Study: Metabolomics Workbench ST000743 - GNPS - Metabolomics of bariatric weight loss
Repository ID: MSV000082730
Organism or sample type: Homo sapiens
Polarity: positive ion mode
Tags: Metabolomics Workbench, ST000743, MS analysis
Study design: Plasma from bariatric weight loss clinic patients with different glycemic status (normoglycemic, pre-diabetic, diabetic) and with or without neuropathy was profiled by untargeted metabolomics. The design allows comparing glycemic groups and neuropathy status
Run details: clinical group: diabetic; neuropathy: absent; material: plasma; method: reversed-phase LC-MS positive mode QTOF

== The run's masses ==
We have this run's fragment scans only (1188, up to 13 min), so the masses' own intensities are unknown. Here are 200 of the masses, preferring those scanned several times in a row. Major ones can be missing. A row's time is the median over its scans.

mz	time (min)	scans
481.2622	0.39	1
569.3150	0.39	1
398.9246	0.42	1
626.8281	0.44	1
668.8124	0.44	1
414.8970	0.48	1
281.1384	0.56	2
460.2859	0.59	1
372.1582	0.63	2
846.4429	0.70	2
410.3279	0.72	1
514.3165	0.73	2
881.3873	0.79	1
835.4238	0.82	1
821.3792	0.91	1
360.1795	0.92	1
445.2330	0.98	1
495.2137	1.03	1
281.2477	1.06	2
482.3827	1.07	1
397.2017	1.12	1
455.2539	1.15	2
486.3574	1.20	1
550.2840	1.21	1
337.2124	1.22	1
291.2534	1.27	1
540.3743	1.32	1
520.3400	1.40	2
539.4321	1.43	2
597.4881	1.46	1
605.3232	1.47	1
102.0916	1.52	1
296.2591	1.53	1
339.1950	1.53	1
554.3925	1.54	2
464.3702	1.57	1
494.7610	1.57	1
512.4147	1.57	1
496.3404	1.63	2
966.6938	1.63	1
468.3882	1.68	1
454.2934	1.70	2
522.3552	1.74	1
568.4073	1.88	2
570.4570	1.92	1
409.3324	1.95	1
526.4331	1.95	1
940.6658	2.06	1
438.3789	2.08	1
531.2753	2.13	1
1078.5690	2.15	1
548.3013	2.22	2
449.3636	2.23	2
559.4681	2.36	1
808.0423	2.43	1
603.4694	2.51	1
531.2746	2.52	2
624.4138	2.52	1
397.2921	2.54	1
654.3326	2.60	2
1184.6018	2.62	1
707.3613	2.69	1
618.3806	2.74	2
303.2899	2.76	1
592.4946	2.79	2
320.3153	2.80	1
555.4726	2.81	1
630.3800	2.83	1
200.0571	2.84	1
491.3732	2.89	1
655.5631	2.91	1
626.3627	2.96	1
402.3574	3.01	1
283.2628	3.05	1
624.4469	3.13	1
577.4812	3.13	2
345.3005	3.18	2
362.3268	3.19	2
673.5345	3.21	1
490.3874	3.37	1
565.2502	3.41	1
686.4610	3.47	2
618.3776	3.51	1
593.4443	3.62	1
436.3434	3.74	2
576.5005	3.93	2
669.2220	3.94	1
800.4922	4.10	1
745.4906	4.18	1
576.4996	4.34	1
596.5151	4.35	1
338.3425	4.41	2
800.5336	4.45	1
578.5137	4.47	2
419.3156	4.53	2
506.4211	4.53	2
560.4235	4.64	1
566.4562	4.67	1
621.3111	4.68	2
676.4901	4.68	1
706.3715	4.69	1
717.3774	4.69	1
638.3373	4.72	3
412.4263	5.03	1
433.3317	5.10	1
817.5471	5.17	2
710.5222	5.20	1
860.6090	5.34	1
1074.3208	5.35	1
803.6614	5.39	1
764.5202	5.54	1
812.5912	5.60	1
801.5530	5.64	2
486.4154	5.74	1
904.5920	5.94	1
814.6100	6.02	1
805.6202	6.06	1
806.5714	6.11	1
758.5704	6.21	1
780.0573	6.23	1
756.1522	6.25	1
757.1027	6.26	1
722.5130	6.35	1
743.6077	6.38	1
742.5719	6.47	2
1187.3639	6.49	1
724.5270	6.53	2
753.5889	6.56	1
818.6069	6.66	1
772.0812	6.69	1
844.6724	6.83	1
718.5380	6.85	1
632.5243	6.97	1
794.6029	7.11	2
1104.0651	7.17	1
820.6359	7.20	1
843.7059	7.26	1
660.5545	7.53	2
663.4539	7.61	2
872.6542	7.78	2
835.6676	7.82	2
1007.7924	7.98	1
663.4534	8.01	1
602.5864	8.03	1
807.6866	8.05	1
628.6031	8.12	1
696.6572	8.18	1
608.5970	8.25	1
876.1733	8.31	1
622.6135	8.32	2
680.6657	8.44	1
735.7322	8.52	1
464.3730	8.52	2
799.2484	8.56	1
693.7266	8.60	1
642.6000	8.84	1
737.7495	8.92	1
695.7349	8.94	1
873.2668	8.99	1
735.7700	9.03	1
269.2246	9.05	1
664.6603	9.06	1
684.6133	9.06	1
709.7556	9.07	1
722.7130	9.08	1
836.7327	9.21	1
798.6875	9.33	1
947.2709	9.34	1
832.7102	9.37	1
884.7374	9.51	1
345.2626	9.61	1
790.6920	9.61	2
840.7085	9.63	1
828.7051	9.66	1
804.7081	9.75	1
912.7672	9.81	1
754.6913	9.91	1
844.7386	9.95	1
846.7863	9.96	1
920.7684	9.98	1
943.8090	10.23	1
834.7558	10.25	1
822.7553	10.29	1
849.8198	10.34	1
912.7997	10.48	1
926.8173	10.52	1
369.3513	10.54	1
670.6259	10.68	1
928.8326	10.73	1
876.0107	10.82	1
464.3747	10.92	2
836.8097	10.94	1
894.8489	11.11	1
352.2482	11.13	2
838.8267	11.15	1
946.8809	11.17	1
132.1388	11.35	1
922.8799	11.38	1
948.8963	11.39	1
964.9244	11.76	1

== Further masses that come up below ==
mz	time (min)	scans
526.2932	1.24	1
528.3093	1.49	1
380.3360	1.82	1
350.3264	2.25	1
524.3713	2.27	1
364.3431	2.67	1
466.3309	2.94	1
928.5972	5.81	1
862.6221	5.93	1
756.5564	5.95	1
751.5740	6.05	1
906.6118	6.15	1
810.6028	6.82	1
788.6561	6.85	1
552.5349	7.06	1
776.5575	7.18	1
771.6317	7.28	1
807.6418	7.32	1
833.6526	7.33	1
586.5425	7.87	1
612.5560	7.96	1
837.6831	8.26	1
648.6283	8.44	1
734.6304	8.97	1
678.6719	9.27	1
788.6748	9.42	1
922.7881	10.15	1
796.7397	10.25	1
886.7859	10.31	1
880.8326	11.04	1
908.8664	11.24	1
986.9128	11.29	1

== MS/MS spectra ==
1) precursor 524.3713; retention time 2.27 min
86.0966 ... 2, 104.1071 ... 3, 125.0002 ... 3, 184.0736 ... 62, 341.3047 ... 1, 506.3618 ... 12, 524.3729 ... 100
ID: Lipid: LPC 18:0 (C26H54NO7P, [M+H]+).
Peaks: 104.1071 C5H14NO+; 125.0002 C2H6O4P+; 184.0736 C5H15NO4P+; 506.3618 C26H53NO6P+ (H2O lost); 524.3729 precursor

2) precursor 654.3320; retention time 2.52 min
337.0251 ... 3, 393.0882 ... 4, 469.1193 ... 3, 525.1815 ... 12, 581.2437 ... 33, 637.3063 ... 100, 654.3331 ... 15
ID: [M+NH4]+ of C33H50O8P2; best candidate, uncertain: CC(C)(C)c1ccc(OP2(=O)OCC3(CO2)COP(=O)(Oc2ccc(C(C)(C)C)cc2C(C)(C)C)OC3)c(C(C)(C)C)c1.
Possible structures for C33H50O8P2 [M+NH4]+ (probability): CC(C)(C)c1ccc(OP2(=O)OCC3(CO2)COP(=O)(Oc2ccc(C(C)(C)C)cc2C(C)(C)C)OC3)c(C(C)(C)C)c1 63%; not listed 37%
Peaks: 393.0882 C15H23O8P2+; 525.1815 C25H35O8P2+ (C8H19N lost); 581.2437 C29H43O8P2+ (C4H11N lost); 637.3063 C33H51O8P2+ (NH3 lost); 654.3331 precursor

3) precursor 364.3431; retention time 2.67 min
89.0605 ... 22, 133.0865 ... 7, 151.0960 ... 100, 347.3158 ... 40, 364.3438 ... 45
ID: Likely 2-[2-(2-tetradecoxyethoxy)ethoxy]ethanol, CCCCCCCCCCCCCCOCCOCCOCCO or a close isomer (C20H42O4, [M+NH4]+). Likely class: Organooxygen compounds.
Peaks: 151.0960 C6H15O4+; 347.3158 C20H43O4+ (NH3 lost); 364.3438 precursor

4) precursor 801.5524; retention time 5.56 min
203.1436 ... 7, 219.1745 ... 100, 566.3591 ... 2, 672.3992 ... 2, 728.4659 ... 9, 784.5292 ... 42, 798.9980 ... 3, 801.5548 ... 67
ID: [M+NH4]+ of C48H69N3O6; best candidate, uncertain: Irganox 3114, CC(C)(C)c1cc(Cn2c(=O)n(Cc3cc(C(C)(C)C)c(O)c(C(C)(C)C)c3)c(=O)n(Cc3cc(C(C)(C)C)c(O)c(C(C)(C)C)c3)c2=O)cc(C(C)(C)C)c1O. Likely class: Benzene and substituted derivatives.
Possible structures for C48H69N3O6 [M+NH4]+ (probability): Irganox 3114, CC(C)(C)c1cc(Cn2c(=O)n(Cc3cc(C(C)(C)C)c(O)c(C(C)(C)C)c3)c(=O)n(Cc3cc(C(C)(C)C)c(O)c(C(C)(C)C)c3)c2=O)cc(C(C)(C)C)c1O 66%; not listed 34%
Peaks: 203.1436 C14H19O+; 219.1745 C15H23O+; 728.4659 C44H62N3O6+ (C4H11N lost); 784.5292 C48H70N3O6+ (NH3 lost); 801.5548 precursor

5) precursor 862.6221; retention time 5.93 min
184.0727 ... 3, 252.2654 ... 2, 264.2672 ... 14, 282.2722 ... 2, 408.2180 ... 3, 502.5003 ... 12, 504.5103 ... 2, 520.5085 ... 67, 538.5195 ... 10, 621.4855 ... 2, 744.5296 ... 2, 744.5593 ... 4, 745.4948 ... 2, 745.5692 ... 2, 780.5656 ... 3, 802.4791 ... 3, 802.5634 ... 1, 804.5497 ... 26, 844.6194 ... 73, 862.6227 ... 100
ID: Level 3: C46H87NO13 | [M+H]+ | Hex2Cer 18:1;O2/16:0 or isomer. Belongs to dihexosylceramide.
Peaks: 264.2672 C18H34N+; 502.5003 C34H64NO+; 520.5085 C34H66NO2+; 538.5195 C34H68NO3+; 804.5497 C42H78NO13+ (C4H10 lost); 844.6194 C46H86NO12+ (H2O lost); 862.6227 precursor

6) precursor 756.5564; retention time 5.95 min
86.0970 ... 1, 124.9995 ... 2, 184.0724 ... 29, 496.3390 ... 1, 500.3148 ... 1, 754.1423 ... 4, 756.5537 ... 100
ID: phosphatidylcholine; PC 34:3; C42H78NO8P; [M+H]+.
Peaks: 124.9995 C2H6O4P+; 184.0724 C5H15NO4P+; 496.3390 C24H51NO7P+; 756.5537 precursor

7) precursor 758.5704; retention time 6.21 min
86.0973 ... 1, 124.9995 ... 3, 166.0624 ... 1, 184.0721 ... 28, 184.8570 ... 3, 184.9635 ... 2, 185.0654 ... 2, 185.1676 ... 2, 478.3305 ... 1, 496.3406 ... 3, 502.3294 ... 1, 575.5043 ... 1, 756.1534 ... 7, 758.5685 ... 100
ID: [M+H]+ of PC 34:2, C42H80NO8P (rule-based lipid annotation).
Peaks: 86.0973 C5H12N+; 124.9995 C2H6O4P+; 496.3406 C24H51NO7P+; 502.3294 C26H49NO6P+; 575.5043 C37H67O4+ (C5H14NO4P lost); 758.5685 precursor

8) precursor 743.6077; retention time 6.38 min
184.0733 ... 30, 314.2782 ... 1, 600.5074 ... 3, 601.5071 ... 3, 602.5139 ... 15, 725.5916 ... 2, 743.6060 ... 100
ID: SM 37:2;O2, C42H83N2O6P, [M+H]+; sphingomyelin by its class-specific fragments.
Peaks: 184.0733 C5H15NO4P+; 601.5071 C34H70N2O4P+ (C8H14O2 lost); 725.5916 C42H82N2O5P+ (H2O lost); 743.6060 precursor

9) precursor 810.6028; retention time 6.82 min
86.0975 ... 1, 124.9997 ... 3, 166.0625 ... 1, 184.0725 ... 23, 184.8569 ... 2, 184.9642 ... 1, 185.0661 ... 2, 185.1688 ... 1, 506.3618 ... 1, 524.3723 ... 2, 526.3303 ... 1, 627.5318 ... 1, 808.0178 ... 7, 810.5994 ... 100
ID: PC 38:4, C46H84NO8P, [M+H]+; phosphatidylcholine by its class-specific fragments.
Peaks: 124.9997 C2H6O4P+; 184.0725 C5H15NO4P+; 524.3723 C26H55NO7P+; 526.3303 C28H49NO6P+; 810.5994 precursor

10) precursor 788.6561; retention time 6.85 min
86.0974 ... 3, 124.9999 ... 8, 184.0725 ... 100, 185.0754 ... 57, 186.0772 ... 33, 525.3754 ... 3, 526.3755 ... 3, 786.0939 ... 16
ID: Level 3: PC O-37:1 | C45H90NO7P | [M+H]+.
Peaks: 124.9999 C2H6O4P+; 184.0725 C5H15NO4P+

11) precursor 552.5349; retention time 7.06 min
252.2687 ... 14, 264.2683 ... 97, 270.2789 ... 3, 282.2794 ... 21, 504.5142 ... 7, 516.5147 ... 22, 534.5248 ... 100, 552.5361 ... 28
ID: The fragments point to ceramide: Cer 18:1;O2/17:0, C35H69NO3, [M+H]+.
Peaks: 252.2687 C17H34N+; 264.2683 C18H34N+; 282.2794 C18H36NO+; 504.5142 C34H66NO+ (CH4O2 lost); 516.5147 C35H66NO+ (2 H2O lost); 534.5248 C35H68NO2+ (H2O lost); 552.5361 precursor

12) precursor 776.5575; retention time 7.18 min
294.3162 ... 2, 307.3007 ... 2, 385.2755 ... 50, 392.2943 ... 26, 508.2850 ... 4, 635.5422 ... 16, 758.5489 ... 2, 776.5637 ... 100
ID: A weak lead: PE O-40:7, C45H78NO7P, [M+H]+.
Peaks: 307.3007 C21H39O+; 385.2755 C25H37O3+; 508.2850 C27H43NO6P+; 635.5422 C43H71O3+ (C2H8NO4P lost); 776.5637 precursor

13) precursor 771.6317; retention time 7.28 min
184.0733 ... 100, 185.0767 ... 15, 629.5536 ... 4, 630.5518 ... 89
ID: A weak lead: SM 39:2;O2, C44H87N2O6P, [M+H]+.
Peaks: 184.0733 C5H15NO4P+

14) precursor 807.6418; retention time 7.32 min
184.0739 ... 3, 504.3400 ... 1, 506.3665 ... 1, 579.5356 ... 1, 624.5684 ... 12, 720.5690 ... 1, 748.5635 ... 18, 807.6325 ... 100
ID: Lipid SM 40:2;O2 (C45H89N2O6P, [M+Na]+); chains and positions are not fixed.
Peaks: 748.5635 C42H80NNaO6P+ (C3H9N lost); 807.6325 precursor

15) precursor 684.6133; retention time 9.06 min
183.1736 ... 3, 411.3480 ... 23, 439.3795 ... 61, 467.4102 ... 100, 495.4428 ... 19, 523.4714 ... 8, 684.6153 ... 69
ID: triacylglycerol; TG 38:0; C41H78O6; [M+NH4]+.
Peaks: 411.3480 C25H47O4+; 439.3795 C27H51O4+; 467.4102 C29H55O4+; 495.4428 C31H59O4+ (C10H23NO2 lost); 523.4714 C33H63O4+ (C8H19NO2 lost); 684.6153 precursor

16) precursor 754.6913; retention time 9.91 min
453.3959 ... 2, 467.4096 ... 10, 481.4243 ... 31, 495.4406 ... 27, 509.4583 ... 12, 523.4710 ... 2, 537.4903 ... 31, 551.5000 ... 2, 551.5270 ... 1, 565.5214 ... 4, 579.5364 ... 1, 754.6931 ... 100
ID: Level 3: TG 43:0 | C46H88O6 | [M+NH4]+.
Peaks: 453.3959 C28H53O4+; 467.4096 C29H55O4+; 481.4243 C30H57O4+; 495.4406 C31H59O4+; 509.4583 C32H61O4+; 523.4710 C33H63O4+; 537.4903 C34H65O4+; 565.5214 C36H69O4+ (C10H23NO2 lost); 754.6931 precursor

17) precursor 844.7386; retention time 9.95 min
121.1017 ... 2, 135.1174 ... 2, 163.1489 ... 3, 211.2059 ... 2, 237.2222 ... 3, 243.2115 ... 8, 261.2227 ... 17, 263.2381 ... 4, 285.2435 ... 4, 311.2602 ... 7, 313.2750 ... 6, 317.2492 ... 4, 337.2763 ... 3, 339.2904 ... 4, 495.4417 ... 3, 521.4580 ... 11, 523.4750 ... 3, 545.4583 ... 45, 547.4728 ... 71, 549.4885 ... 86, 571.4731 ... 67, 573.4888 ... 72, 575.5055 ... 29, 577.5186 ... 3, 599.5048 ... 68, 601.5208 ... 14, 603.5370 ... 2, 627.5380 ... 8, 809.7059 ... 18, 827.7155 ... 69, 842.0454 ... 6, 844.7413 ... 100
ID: Level 3: TG 50:4 | C53H94O6 | [M+NH4]+.
Peaks: 243.2115 C18H27+; 261.2227 C18H29O+; 263.2381 C18H31O+; 285.2435 C17H33O3+; 313.2750 C19H37O3+; 317.2492 C21H33O2+; 339.2904 C21H39O3+; 521.4580 C33H61O4+; 545.4583 C35H61O4+; 547.4728 C35H63O4+; 549.4885 C35H65O4+; 571.4731 C37H63O4+; 573.4888 C37H65O4+; 575.5055 C37H67O4+; 599.5048 C39H67O4+; 601.5208 C39H69O4+; 627.5380 C41H71O4+; 809.7059 C53H93O5+ (H2O + NH3 lost); 827.7155 C53H95O6+ (NH3 lost); 844.7413 precursor

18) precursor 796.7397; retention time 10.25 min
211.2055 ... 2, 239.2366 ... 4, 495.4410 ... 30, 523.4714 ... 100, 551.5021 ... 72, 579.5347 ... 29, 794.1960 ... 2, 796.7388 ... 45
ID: [M+NH4]+ of TG 46:0, C49H94O6 (rule-based lipid annotation).
Peaks: 495.4410 C31H59O4+; 523.4714 C33H63O4+; 551.5021 C35H67O4+; 579.5347 C37H71O4+; 796.7388 precursor

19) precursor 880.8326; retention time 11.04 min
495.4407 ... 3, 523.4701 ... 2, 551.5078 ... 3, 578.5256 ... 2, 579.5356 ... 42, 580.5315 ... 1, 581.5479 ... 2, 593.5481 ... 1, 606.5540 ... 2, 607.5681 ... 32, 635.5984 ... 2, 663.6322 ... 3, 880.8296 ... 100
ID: Lipid: TG 52:0 (C55H106O6, [M+NH4]+).
Peaks: 495.4407 C31H59O4+; 523.4701 C33H63O4+; 579.5356 C37H71O4+; 607.5681 C39H75O4+; 635.5984 C41H79O4+; 663.6322 C43H83O4+; 880.8296 precursor

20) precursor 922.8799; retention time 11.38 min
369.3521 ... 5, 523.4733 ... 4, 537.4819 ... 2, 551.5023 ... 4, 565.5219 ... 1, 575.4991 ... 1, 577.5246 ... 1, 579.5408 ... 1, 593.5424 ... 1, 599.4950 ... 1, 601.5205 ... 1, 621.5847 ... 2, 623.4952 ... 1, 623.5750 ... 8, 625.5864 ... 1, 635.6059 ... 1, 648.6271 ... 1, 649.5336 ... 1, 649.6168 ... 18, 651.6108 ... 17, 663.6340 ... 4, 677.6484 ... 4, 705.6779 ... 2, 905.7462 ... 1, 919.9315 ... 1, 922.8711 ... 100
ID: triacylglycerol; TG 55:0; C58H112O6; [M+NH4]+.
Peaks: 369.3521 C27H45+; 523.4733 C33H63O4+; 551.5023 C35H67O4+; 565.5219 C36H69O4+; 621.5847 C40H77O4+; 648.6271 C42H82NO3+; 649.6168 C42H81O4+; 677.6484 C44H85O4+; 705.6779 C46H89O4+; 922.8711 precursor

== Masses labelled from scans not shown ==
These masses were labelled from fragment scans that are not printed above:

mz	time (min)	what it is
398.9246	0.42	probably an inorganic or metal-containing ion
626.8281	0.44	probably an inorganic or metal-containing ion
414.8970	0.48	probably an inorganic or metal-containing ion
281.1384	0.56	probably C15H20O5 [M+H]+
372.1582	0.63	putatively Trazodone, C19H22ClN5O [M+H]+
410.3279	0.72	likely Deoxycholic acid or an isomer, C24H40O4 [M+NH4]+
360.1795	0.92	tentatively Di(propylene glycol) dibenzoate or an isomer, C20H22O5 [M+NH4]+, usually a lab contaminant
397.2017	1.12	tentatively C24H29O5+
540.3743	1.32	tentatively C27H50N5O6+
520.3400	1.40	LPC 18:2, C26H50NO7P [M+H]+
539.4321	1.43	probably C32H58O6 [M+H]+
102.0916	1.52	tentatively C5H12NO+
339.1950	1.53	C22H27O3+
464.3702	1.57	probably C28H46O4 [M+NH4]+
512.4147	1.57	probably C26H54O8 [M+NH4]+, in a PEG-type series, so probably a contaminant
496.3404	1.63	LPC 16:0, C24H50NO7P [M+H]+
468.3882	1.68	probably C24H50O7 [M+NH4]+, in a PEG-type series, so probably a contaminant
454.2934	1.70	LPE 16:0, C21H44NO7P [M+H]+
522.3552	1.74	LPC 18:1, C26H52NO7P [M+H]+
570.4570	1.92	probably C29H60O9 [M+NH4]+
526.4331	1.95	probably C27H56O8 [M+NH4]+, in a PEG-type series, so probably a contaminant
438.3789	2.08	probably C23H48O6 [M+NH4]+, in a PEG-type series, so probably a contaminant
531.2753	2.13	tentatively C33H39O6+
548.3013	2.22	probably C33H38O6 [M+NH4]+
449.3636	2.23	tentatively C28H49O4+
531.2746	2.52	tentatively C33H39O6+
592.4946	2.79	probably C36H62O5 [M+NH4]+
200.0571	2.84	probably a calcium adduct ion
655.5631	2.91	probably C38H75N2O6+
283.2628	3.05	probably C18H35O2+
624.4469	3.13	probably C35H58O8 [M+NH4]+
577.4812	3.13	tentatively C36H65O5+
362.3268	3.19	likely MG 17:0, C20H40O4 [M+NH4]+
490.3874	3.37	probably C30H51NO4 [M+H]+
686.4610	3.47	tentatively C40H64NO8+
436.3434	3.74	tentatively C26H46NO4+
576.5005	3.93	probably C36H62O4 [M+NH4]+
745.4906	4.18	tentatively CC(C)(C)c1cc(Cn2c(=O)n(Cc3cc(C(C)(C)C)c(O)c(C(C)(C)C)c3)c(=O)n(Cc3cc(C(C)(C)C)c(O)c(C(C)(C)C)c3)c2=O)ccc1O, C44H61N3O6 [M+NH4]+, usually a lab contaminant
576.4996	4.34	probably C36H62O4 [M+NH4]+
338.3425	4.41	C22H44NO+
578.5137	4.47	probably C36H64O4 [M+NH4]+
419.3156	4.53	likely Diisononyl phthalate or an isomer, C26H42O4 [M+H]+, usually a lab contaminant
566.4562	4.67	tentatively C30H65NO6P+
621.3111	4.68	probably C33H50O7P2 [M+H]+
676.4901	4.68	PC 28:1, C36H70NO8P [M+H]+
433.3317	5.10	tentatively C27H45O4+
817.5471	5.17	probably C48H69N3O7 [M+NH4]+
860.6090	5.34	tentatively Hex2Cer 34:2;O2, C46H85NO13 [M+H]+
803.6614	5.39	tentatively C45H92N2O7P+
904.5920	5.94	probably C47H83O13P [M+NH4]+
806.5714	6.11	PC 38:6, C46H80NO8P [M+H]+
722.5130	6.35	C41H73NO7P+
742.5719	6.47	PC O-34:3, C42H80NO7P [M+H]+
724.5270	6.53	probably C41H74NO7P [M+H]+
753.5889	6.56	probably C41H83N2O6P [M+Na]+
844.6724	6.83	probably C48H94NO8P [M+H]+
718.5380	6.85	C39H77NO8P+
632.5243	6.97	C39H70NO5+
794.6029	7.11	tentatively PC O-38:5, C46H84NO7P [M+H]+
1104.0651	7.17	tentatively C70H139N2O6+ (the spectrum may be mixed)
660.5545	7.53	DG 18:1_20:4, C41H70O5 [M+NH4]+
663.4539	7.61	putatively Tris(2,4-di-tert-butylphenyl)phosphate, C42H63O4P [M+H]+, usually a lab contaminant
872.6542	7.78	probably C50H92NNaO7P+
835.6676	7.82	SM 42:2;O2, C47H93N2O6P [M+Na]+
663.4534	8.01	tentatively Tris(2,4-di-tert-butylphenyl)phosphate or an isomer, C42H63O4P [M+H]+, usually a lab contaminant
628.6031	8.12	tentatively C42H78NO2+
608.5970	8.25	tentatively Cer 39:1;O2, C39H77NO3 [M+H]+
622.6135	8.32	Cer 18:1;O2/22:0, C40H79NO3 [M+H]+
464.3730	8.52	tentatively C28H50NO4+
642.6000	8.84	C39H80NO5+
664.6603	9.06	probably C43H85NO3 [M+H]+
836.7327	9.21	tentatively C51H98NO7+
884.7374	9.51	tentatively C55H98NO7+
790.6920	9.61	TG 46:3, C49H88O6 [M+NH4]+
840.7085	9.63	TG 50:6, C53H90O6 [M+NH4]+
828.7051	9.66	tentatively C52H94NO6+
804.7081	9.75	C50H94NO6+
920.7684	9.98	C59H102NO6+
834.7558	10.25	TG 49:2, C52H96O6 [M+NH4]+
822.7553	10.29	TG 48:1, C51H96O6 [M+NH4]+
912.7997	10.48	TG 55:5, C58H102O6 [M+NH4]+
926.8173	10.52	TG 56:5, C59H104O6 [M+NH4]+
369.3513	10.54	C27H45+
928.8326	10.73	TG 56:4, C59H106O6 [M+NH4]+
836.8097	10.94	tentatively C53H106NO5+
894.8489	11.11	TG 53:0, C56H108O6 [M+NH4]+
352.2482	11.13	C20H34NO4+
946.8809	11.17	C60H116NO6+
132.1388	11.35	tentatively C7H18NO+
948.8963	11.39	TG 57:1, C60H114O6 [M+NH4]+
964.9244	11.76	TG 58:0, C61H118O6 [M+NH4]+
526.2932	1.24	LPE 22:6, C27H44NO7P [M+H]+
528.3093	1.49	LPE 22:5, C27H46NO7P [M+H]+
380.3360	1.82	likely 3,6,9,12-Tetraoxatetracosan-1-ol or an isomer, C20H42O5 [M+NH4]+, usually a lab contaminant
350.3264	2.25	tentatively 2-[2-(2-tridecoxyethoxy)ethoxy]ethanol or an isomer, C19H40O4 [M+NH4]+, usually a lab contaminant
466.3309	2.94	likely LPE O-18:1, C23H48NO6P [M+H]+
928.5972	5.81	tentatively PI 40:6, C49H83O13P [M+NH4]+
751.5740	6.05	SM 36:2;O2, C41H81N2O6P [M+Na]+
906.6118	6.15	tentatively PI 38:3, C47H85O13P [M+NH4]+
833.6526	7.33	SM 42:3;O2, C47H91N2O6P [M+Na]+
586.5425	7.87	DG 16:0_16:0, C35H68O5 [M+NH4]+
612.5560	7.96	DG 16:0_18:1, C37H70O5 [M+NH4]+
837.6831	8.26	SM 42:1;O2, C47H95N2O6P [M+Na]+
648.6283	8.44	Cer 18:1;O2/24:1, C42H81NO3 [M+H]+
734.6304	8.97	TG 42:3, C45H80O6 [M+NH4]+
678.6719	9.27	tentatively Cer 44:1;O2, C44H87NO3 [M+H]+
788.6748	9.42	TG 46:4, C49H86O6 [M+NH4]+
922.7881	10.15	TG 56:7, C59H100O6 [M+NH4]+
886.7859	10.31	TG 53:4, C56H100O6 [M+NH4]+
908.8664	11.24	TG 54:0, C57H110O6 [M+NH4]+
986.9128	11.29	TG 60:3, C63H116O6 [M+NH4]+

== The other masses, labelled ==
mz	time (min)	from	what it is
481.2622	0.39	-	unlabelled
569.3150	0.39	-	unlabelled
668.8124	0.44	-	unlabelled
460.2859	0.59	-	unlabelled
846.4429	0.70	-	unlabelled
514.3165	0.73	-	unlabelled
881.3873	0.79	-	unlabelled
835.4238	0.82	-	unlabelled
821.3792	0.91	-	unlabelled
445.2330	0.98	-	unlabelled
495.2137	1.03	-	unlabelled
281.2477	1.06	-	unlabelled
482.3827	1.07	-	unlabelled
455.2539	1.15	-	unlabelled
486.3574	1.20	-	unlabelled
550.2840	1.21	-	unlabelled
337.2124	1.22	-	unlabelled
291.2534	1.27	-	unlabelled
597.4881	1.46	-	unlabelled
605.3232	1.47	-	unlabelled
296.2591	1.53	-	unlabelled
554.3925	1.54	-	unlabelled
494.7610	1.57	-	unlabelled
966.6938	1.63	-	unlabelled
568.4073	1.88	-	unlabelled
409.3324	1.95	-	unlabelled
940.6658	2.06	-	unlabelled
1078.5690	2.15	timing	probably [2M+NH4]+ of the molecule that gives 548.3013 (C33H38O6)
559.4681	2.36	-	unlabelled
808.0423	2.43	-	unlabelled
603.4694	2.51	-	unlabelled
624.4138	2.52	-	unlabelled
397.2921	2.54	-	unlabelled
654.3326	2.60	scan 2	tentatively CC(C)(C)c1ccc(OP2(=O)OCC3(CO2)COP(=O)(Oc2ccc(C(C)(C)C)cc2C(C)(C)C)OC3)c(C(C)(C)C)c1, C33H50O8P2 [M+NH4]+, usually a lab contaminant
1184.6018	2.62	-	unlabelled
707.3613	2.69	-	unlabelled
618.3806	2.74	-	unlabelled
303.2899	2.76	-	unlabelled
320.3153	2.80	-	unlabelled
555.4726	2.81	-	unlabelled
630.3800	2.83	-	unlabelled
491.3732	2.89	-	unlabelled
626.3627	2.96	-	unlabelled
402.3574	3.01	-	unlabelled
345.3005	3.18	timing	probably [M+H]+ of the molecule that gives 362.3268 (likely MG 17:0)
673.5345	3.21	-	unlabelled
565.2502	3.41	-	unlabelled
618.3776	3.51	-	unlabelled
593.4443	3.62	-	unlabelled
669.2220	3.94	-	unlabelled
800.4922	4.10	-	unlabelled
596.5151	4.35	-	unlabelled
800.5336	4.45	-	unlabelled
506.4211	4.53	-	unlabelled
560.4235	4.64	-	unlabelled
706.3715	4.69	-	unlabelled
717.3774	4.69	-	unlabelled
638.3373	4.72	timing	probably [M+NH4]+ of the molecule that gives 621.3111 (C33H50O7P2)
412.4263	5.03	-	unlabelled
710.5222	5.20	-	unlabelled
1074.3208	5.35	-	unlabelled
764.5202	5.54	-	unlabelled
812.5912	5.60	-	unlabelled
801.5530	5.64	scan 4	tentatively Irganox 3114, C48H69N3O6 [M+NH4]+, usually a lab contaminant
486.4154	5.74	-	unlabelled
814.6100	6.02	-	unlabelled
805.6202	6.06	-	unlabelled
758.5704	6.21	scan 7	PC 34:2, C42H80NO8P [M+H]+
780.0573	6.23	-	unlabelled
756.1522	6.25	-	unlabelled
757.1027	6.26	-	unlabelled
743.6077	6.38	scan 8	SM 37:2;O2, C42H83N2O6P [M+H]+
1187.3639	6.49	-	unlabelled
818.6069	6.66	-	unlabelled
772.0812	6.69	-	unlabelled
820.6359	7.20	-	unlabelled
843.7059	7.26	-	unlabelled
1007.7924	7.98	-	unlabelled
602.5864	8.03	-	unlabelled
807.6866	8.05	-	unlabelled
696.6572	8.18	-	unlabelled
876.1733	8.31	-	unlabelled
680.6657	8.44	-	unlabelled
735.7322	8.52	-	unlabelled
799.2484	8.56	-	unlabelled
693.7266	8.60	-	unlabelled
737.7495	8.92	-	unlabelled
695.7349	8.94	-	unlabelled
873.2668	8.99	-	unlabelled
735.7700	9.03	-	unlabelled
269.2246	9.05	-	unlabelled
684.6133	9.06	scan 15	TG 38:0, C41H78O6 [M+NH4]+
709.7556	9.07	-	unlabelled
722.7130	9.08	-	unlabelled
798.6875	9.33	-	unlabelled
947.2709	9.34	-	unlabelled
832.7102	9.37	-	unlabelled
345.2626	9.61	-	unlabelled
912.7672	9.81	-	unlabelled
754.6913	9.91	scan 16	TG 43:0, C46H88O6 [M+NH4]+
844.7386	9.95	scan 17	TG 50:4, C53H94O6 [M+NH4]+
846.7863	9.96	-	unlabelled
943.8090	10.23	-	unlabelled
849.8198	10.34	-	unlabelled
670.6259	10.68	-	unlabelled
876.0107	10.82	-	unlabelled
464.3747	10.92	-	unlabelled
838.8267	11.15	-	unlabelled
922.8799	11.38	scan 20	TG 55:0, C58H112O6 [M+NH4]+
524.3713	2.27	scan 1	LPC 18:0, C26H54NO7P [M+H]+
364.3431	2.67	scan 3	likely 2-[2-(2-tetradecoxyethoxy)ethoxy]ethanol or an isomer, C20H42O4 [M+NH4]+, usually a lab contaminant
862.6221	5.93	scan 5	tentatively Hex2Cer 18:1;O2/16:0 or an isomer, C46H87NO13 [M+H]+
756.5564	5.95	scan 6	PC 34:3, C42H78NO8P [M+H]+
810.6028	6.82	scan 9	PC 38:4, C46H84NO8P [M+H]+
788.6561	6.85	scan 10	PC O-37:1, C45H90NO7P [M+H]+
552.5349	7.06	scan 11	Cer 18:1;O2/17:0, C35H69NO3 [M+H]+
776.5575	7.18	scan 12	tentatively PE O-40:7, C45H78NO7P [M+H]+
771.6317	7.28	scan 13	tentatively SM 39:2;O2, C44H87N2O6P [M+H]+
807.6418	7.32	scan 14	SM 40:2;O2, C45H89N2O6P [M+Na]+
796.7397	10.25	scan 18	TG 46:0, C49H94O6 [M+NH4]+
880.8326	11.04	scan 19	TG 52:0, C55H106O6 [M+NH4]+

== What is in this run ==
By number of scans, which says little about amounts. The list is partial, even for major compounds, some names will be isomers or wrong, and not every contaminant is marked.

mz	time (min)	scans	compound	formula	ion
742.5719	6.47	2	PC O-34:3	C42H80NO7P	[M+H]+
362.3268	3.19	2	likely MG 17:0	C20H40O4	[M+NH4]+
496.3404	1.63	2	LPC 16:0	C24H50NO7P	[M+H]+
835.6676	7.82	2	SM 42:2;O2	C47H93N2O6P	[M+Na]+
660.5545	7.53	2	DG 18:1_20:4	C41H70O5	[M+NH4]+
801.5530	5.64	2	tentatively Irganox 3114, usually a lab contaminant	C48H69N3O6	[M+NH4]+
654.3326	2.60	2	tentatively CC(C)(C)c1ccc(OP2(=O)OCC3(CO2)COP(=O)(Oc2ccc(C(C)(C)C)cc2C(C)(C)C)OC3)c(C(C)(C)C)c1, usually a lab contaminant	C33H50O8P2	[M+NH4]+
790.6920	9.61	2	TG 46:3	C49H88O6	[M+NH4]+
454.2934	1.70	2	LPE 16:0	C21H44NO7P	[M+H]+
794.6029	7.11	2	tentatively PC O-38:5	C46H84NO7P	[M+H]+
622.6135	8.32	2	Cer 18:1;O2/22:0	C40H79NO3	[M+H]+
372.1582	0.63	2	putatively Trazodone	C19H22ClN5O	[M+H]+
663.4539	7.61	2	putatively Tris(2,4-di-tert-butylphenyl)phosphate, usually a lab contaminant	C42H63O4P	[M+H]+
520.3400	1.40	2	LPC 18:2	C26H50NO7P	[M+H]+
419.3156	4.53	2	likely Diisononyl phthalate or an isomer, usually a lab contaminant	C26H42O4	[M+H]+
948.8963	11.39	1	TG 57:1	C60H114O6	[M+NH4]+
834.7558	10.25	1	TG 49:2	C52H96O6	[M+NH4]+
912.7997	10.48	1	TG 55:5	C58H102O6	[M+NH4]+
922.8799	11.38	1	TG 55:0	C58H112O6	[M+NH4]+
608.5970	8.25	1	tentatively Cer 39:1;O2	C39H77NO3	[M+H]+
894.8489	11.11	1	TG 53:0	C56H108O6	[M+NH4]+
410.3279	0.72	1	likely Deoxycholic acid or an isomer	C24H40O4	[M+NH4]+
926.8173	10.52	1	TG 56:5	C59H104O6	[M+NH4]+
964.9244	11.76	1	TG 58:0	C61H118O6	[M+NH4]+
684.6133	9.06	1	TG 38:0	C41H78O6	[M+NH4]+
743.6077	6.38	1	SM 37:2;O2	C42H83N2O6P	[M+H]+
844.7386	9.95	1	TG 50:4	C53H94O6	[M+NH4]+
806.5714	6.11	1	PC 38:6	C46H80NO8P	[M+H]+
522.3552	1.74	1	LPC 18:1	C26H52NO7P	[M+H]+
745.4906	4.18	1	tentatively CC(C)(C)c1cc(Cn2c(=O)n(Cc3cc(C(C)(C)C)c(O)c(C(C)(C)C)c3)c(=O)n(Cc3cc(C(C)(C)C)c(O)c(C(C)(C)C)c3)c2=O)ccc1O, usually a lab contaminant	C44H61N3O6	[M+NH4]+
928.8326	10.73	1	TG 56:4	C59H106O6	[M+NH4]+
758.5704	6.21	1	PC 34:2	C42H80NO8P	[M+H]+
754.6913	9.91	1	TG 43:0	C46H88O6	[M+NH4]+
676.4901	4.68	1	PC 28:1	C36H70NO8P	[M+H]+
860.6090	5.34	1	tentatively Hex2Cer 34:2;O2	C46H85NO13	[M+H]+
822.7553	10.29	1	TG 48:1	C51H96O6	[M+NH4]+
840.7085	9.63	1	TG 50:6	C53H90O6	[M+NH4]+
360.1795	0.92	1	tentatively Di(propylene glycol) dibenzoate or an isomer, usually a lab contaminant	C20H22O5	[M+NH4]+
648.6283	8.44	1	Cer 18:1;O2/24:1	C42H81NO3	[M+H]+
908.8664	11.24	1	TG 54:0	C57H110O6	[M+NH4]+
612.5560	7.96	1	DG 16:0_18:1	C37H70O5	[M+NH4]+
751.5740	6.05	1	SM 36:2;O2	C41H81N2O6P	[M+Na]+
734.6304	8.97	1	TG 42:3	C45H80O6	[M+NH4]+
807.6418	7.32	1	SM 40:2;O2	C45H89N2O6P	[M+Na]+
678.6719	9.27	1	tentatively Cer 44:1;O2	C44H87NO3	[M+H]+
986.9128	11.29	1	TG 60:3	C63H116O6	[M+NH4]+
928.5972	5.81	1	tentatively PI 40:6	C49H83O13P	[M+NH4]+
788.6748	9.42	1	TG 46:4	C49H86O6	[M+NH4]+
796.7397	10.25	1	TG 46:0	C49H94O6	[M+NH4]+
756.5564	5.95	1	PC 34:3	C42H78NO8P	[M+H]+
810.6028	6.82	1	PC 38:4	C46H84NO8P	[M+H]+
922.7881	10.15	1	TG 56:7	C59H100O6	[M+NH4]+
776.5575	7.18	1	tentatively PE O-40:7	C45H78NO7P	[M+H]+
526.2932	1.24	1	LPE 22:6	C27H44NO7P	[M+H]+
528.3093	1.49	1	LPE 22:5	C27H46NO7P	[M+H]+
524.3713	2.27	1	LPC 18:0	C26H54NO7P	[M+H]+
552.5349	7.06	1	Cer 18:1;O2/17:0	C35H69NO3	[M+H]+
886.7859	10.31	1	TG 53:4	C56H100O6	[M+NH4]+
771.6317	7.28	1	tentatively SM 39:2;O2	C44H87N2O6P	[M+H]+
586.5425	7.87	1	DG 16:0_16:0	C35H68O5	[M+NH4]+
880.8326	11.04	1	TG 52:0	C55H106O6	[M+NH4]+
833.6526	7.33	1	SM 42:3;O2	C47H91N2O6P	[M+Na]+
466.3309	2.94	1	likely LPE O-18:1	C23H48NO6P	[M+H]+
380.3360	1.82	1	likely 3,6,9,12-Tetraoxatetracosan-1-ol or an isomer, usually a lab contaminant	C20H42O5	[M+NH4]+
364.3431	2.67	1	likely 2-[2-(2-tetradecoxyethoxy)ethoxy]ethanol or an isomer, usually a lab contaminant	C20H42O4	[M+NH4]+
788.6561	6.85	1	PC O-37:1	C45H90NO7P	[M+H]+
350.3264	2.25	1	tentatively 2-[2-(2-tridecoxyethoxy)ethoxy]ethanol or an isomer, usually a lab contaminant	C19H40O4	[M+NH4]+
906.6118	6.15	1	tentatively PI 38:3	C47H85O13P	[M+NH4]+
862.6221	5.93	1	tentatively Hex2Cer 18:1;O2/16:0 or an isomer	C46H87NO13	[M+H]+
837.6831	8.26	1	SM 42:1;O2	C47H95N2O6P	[M+Na]+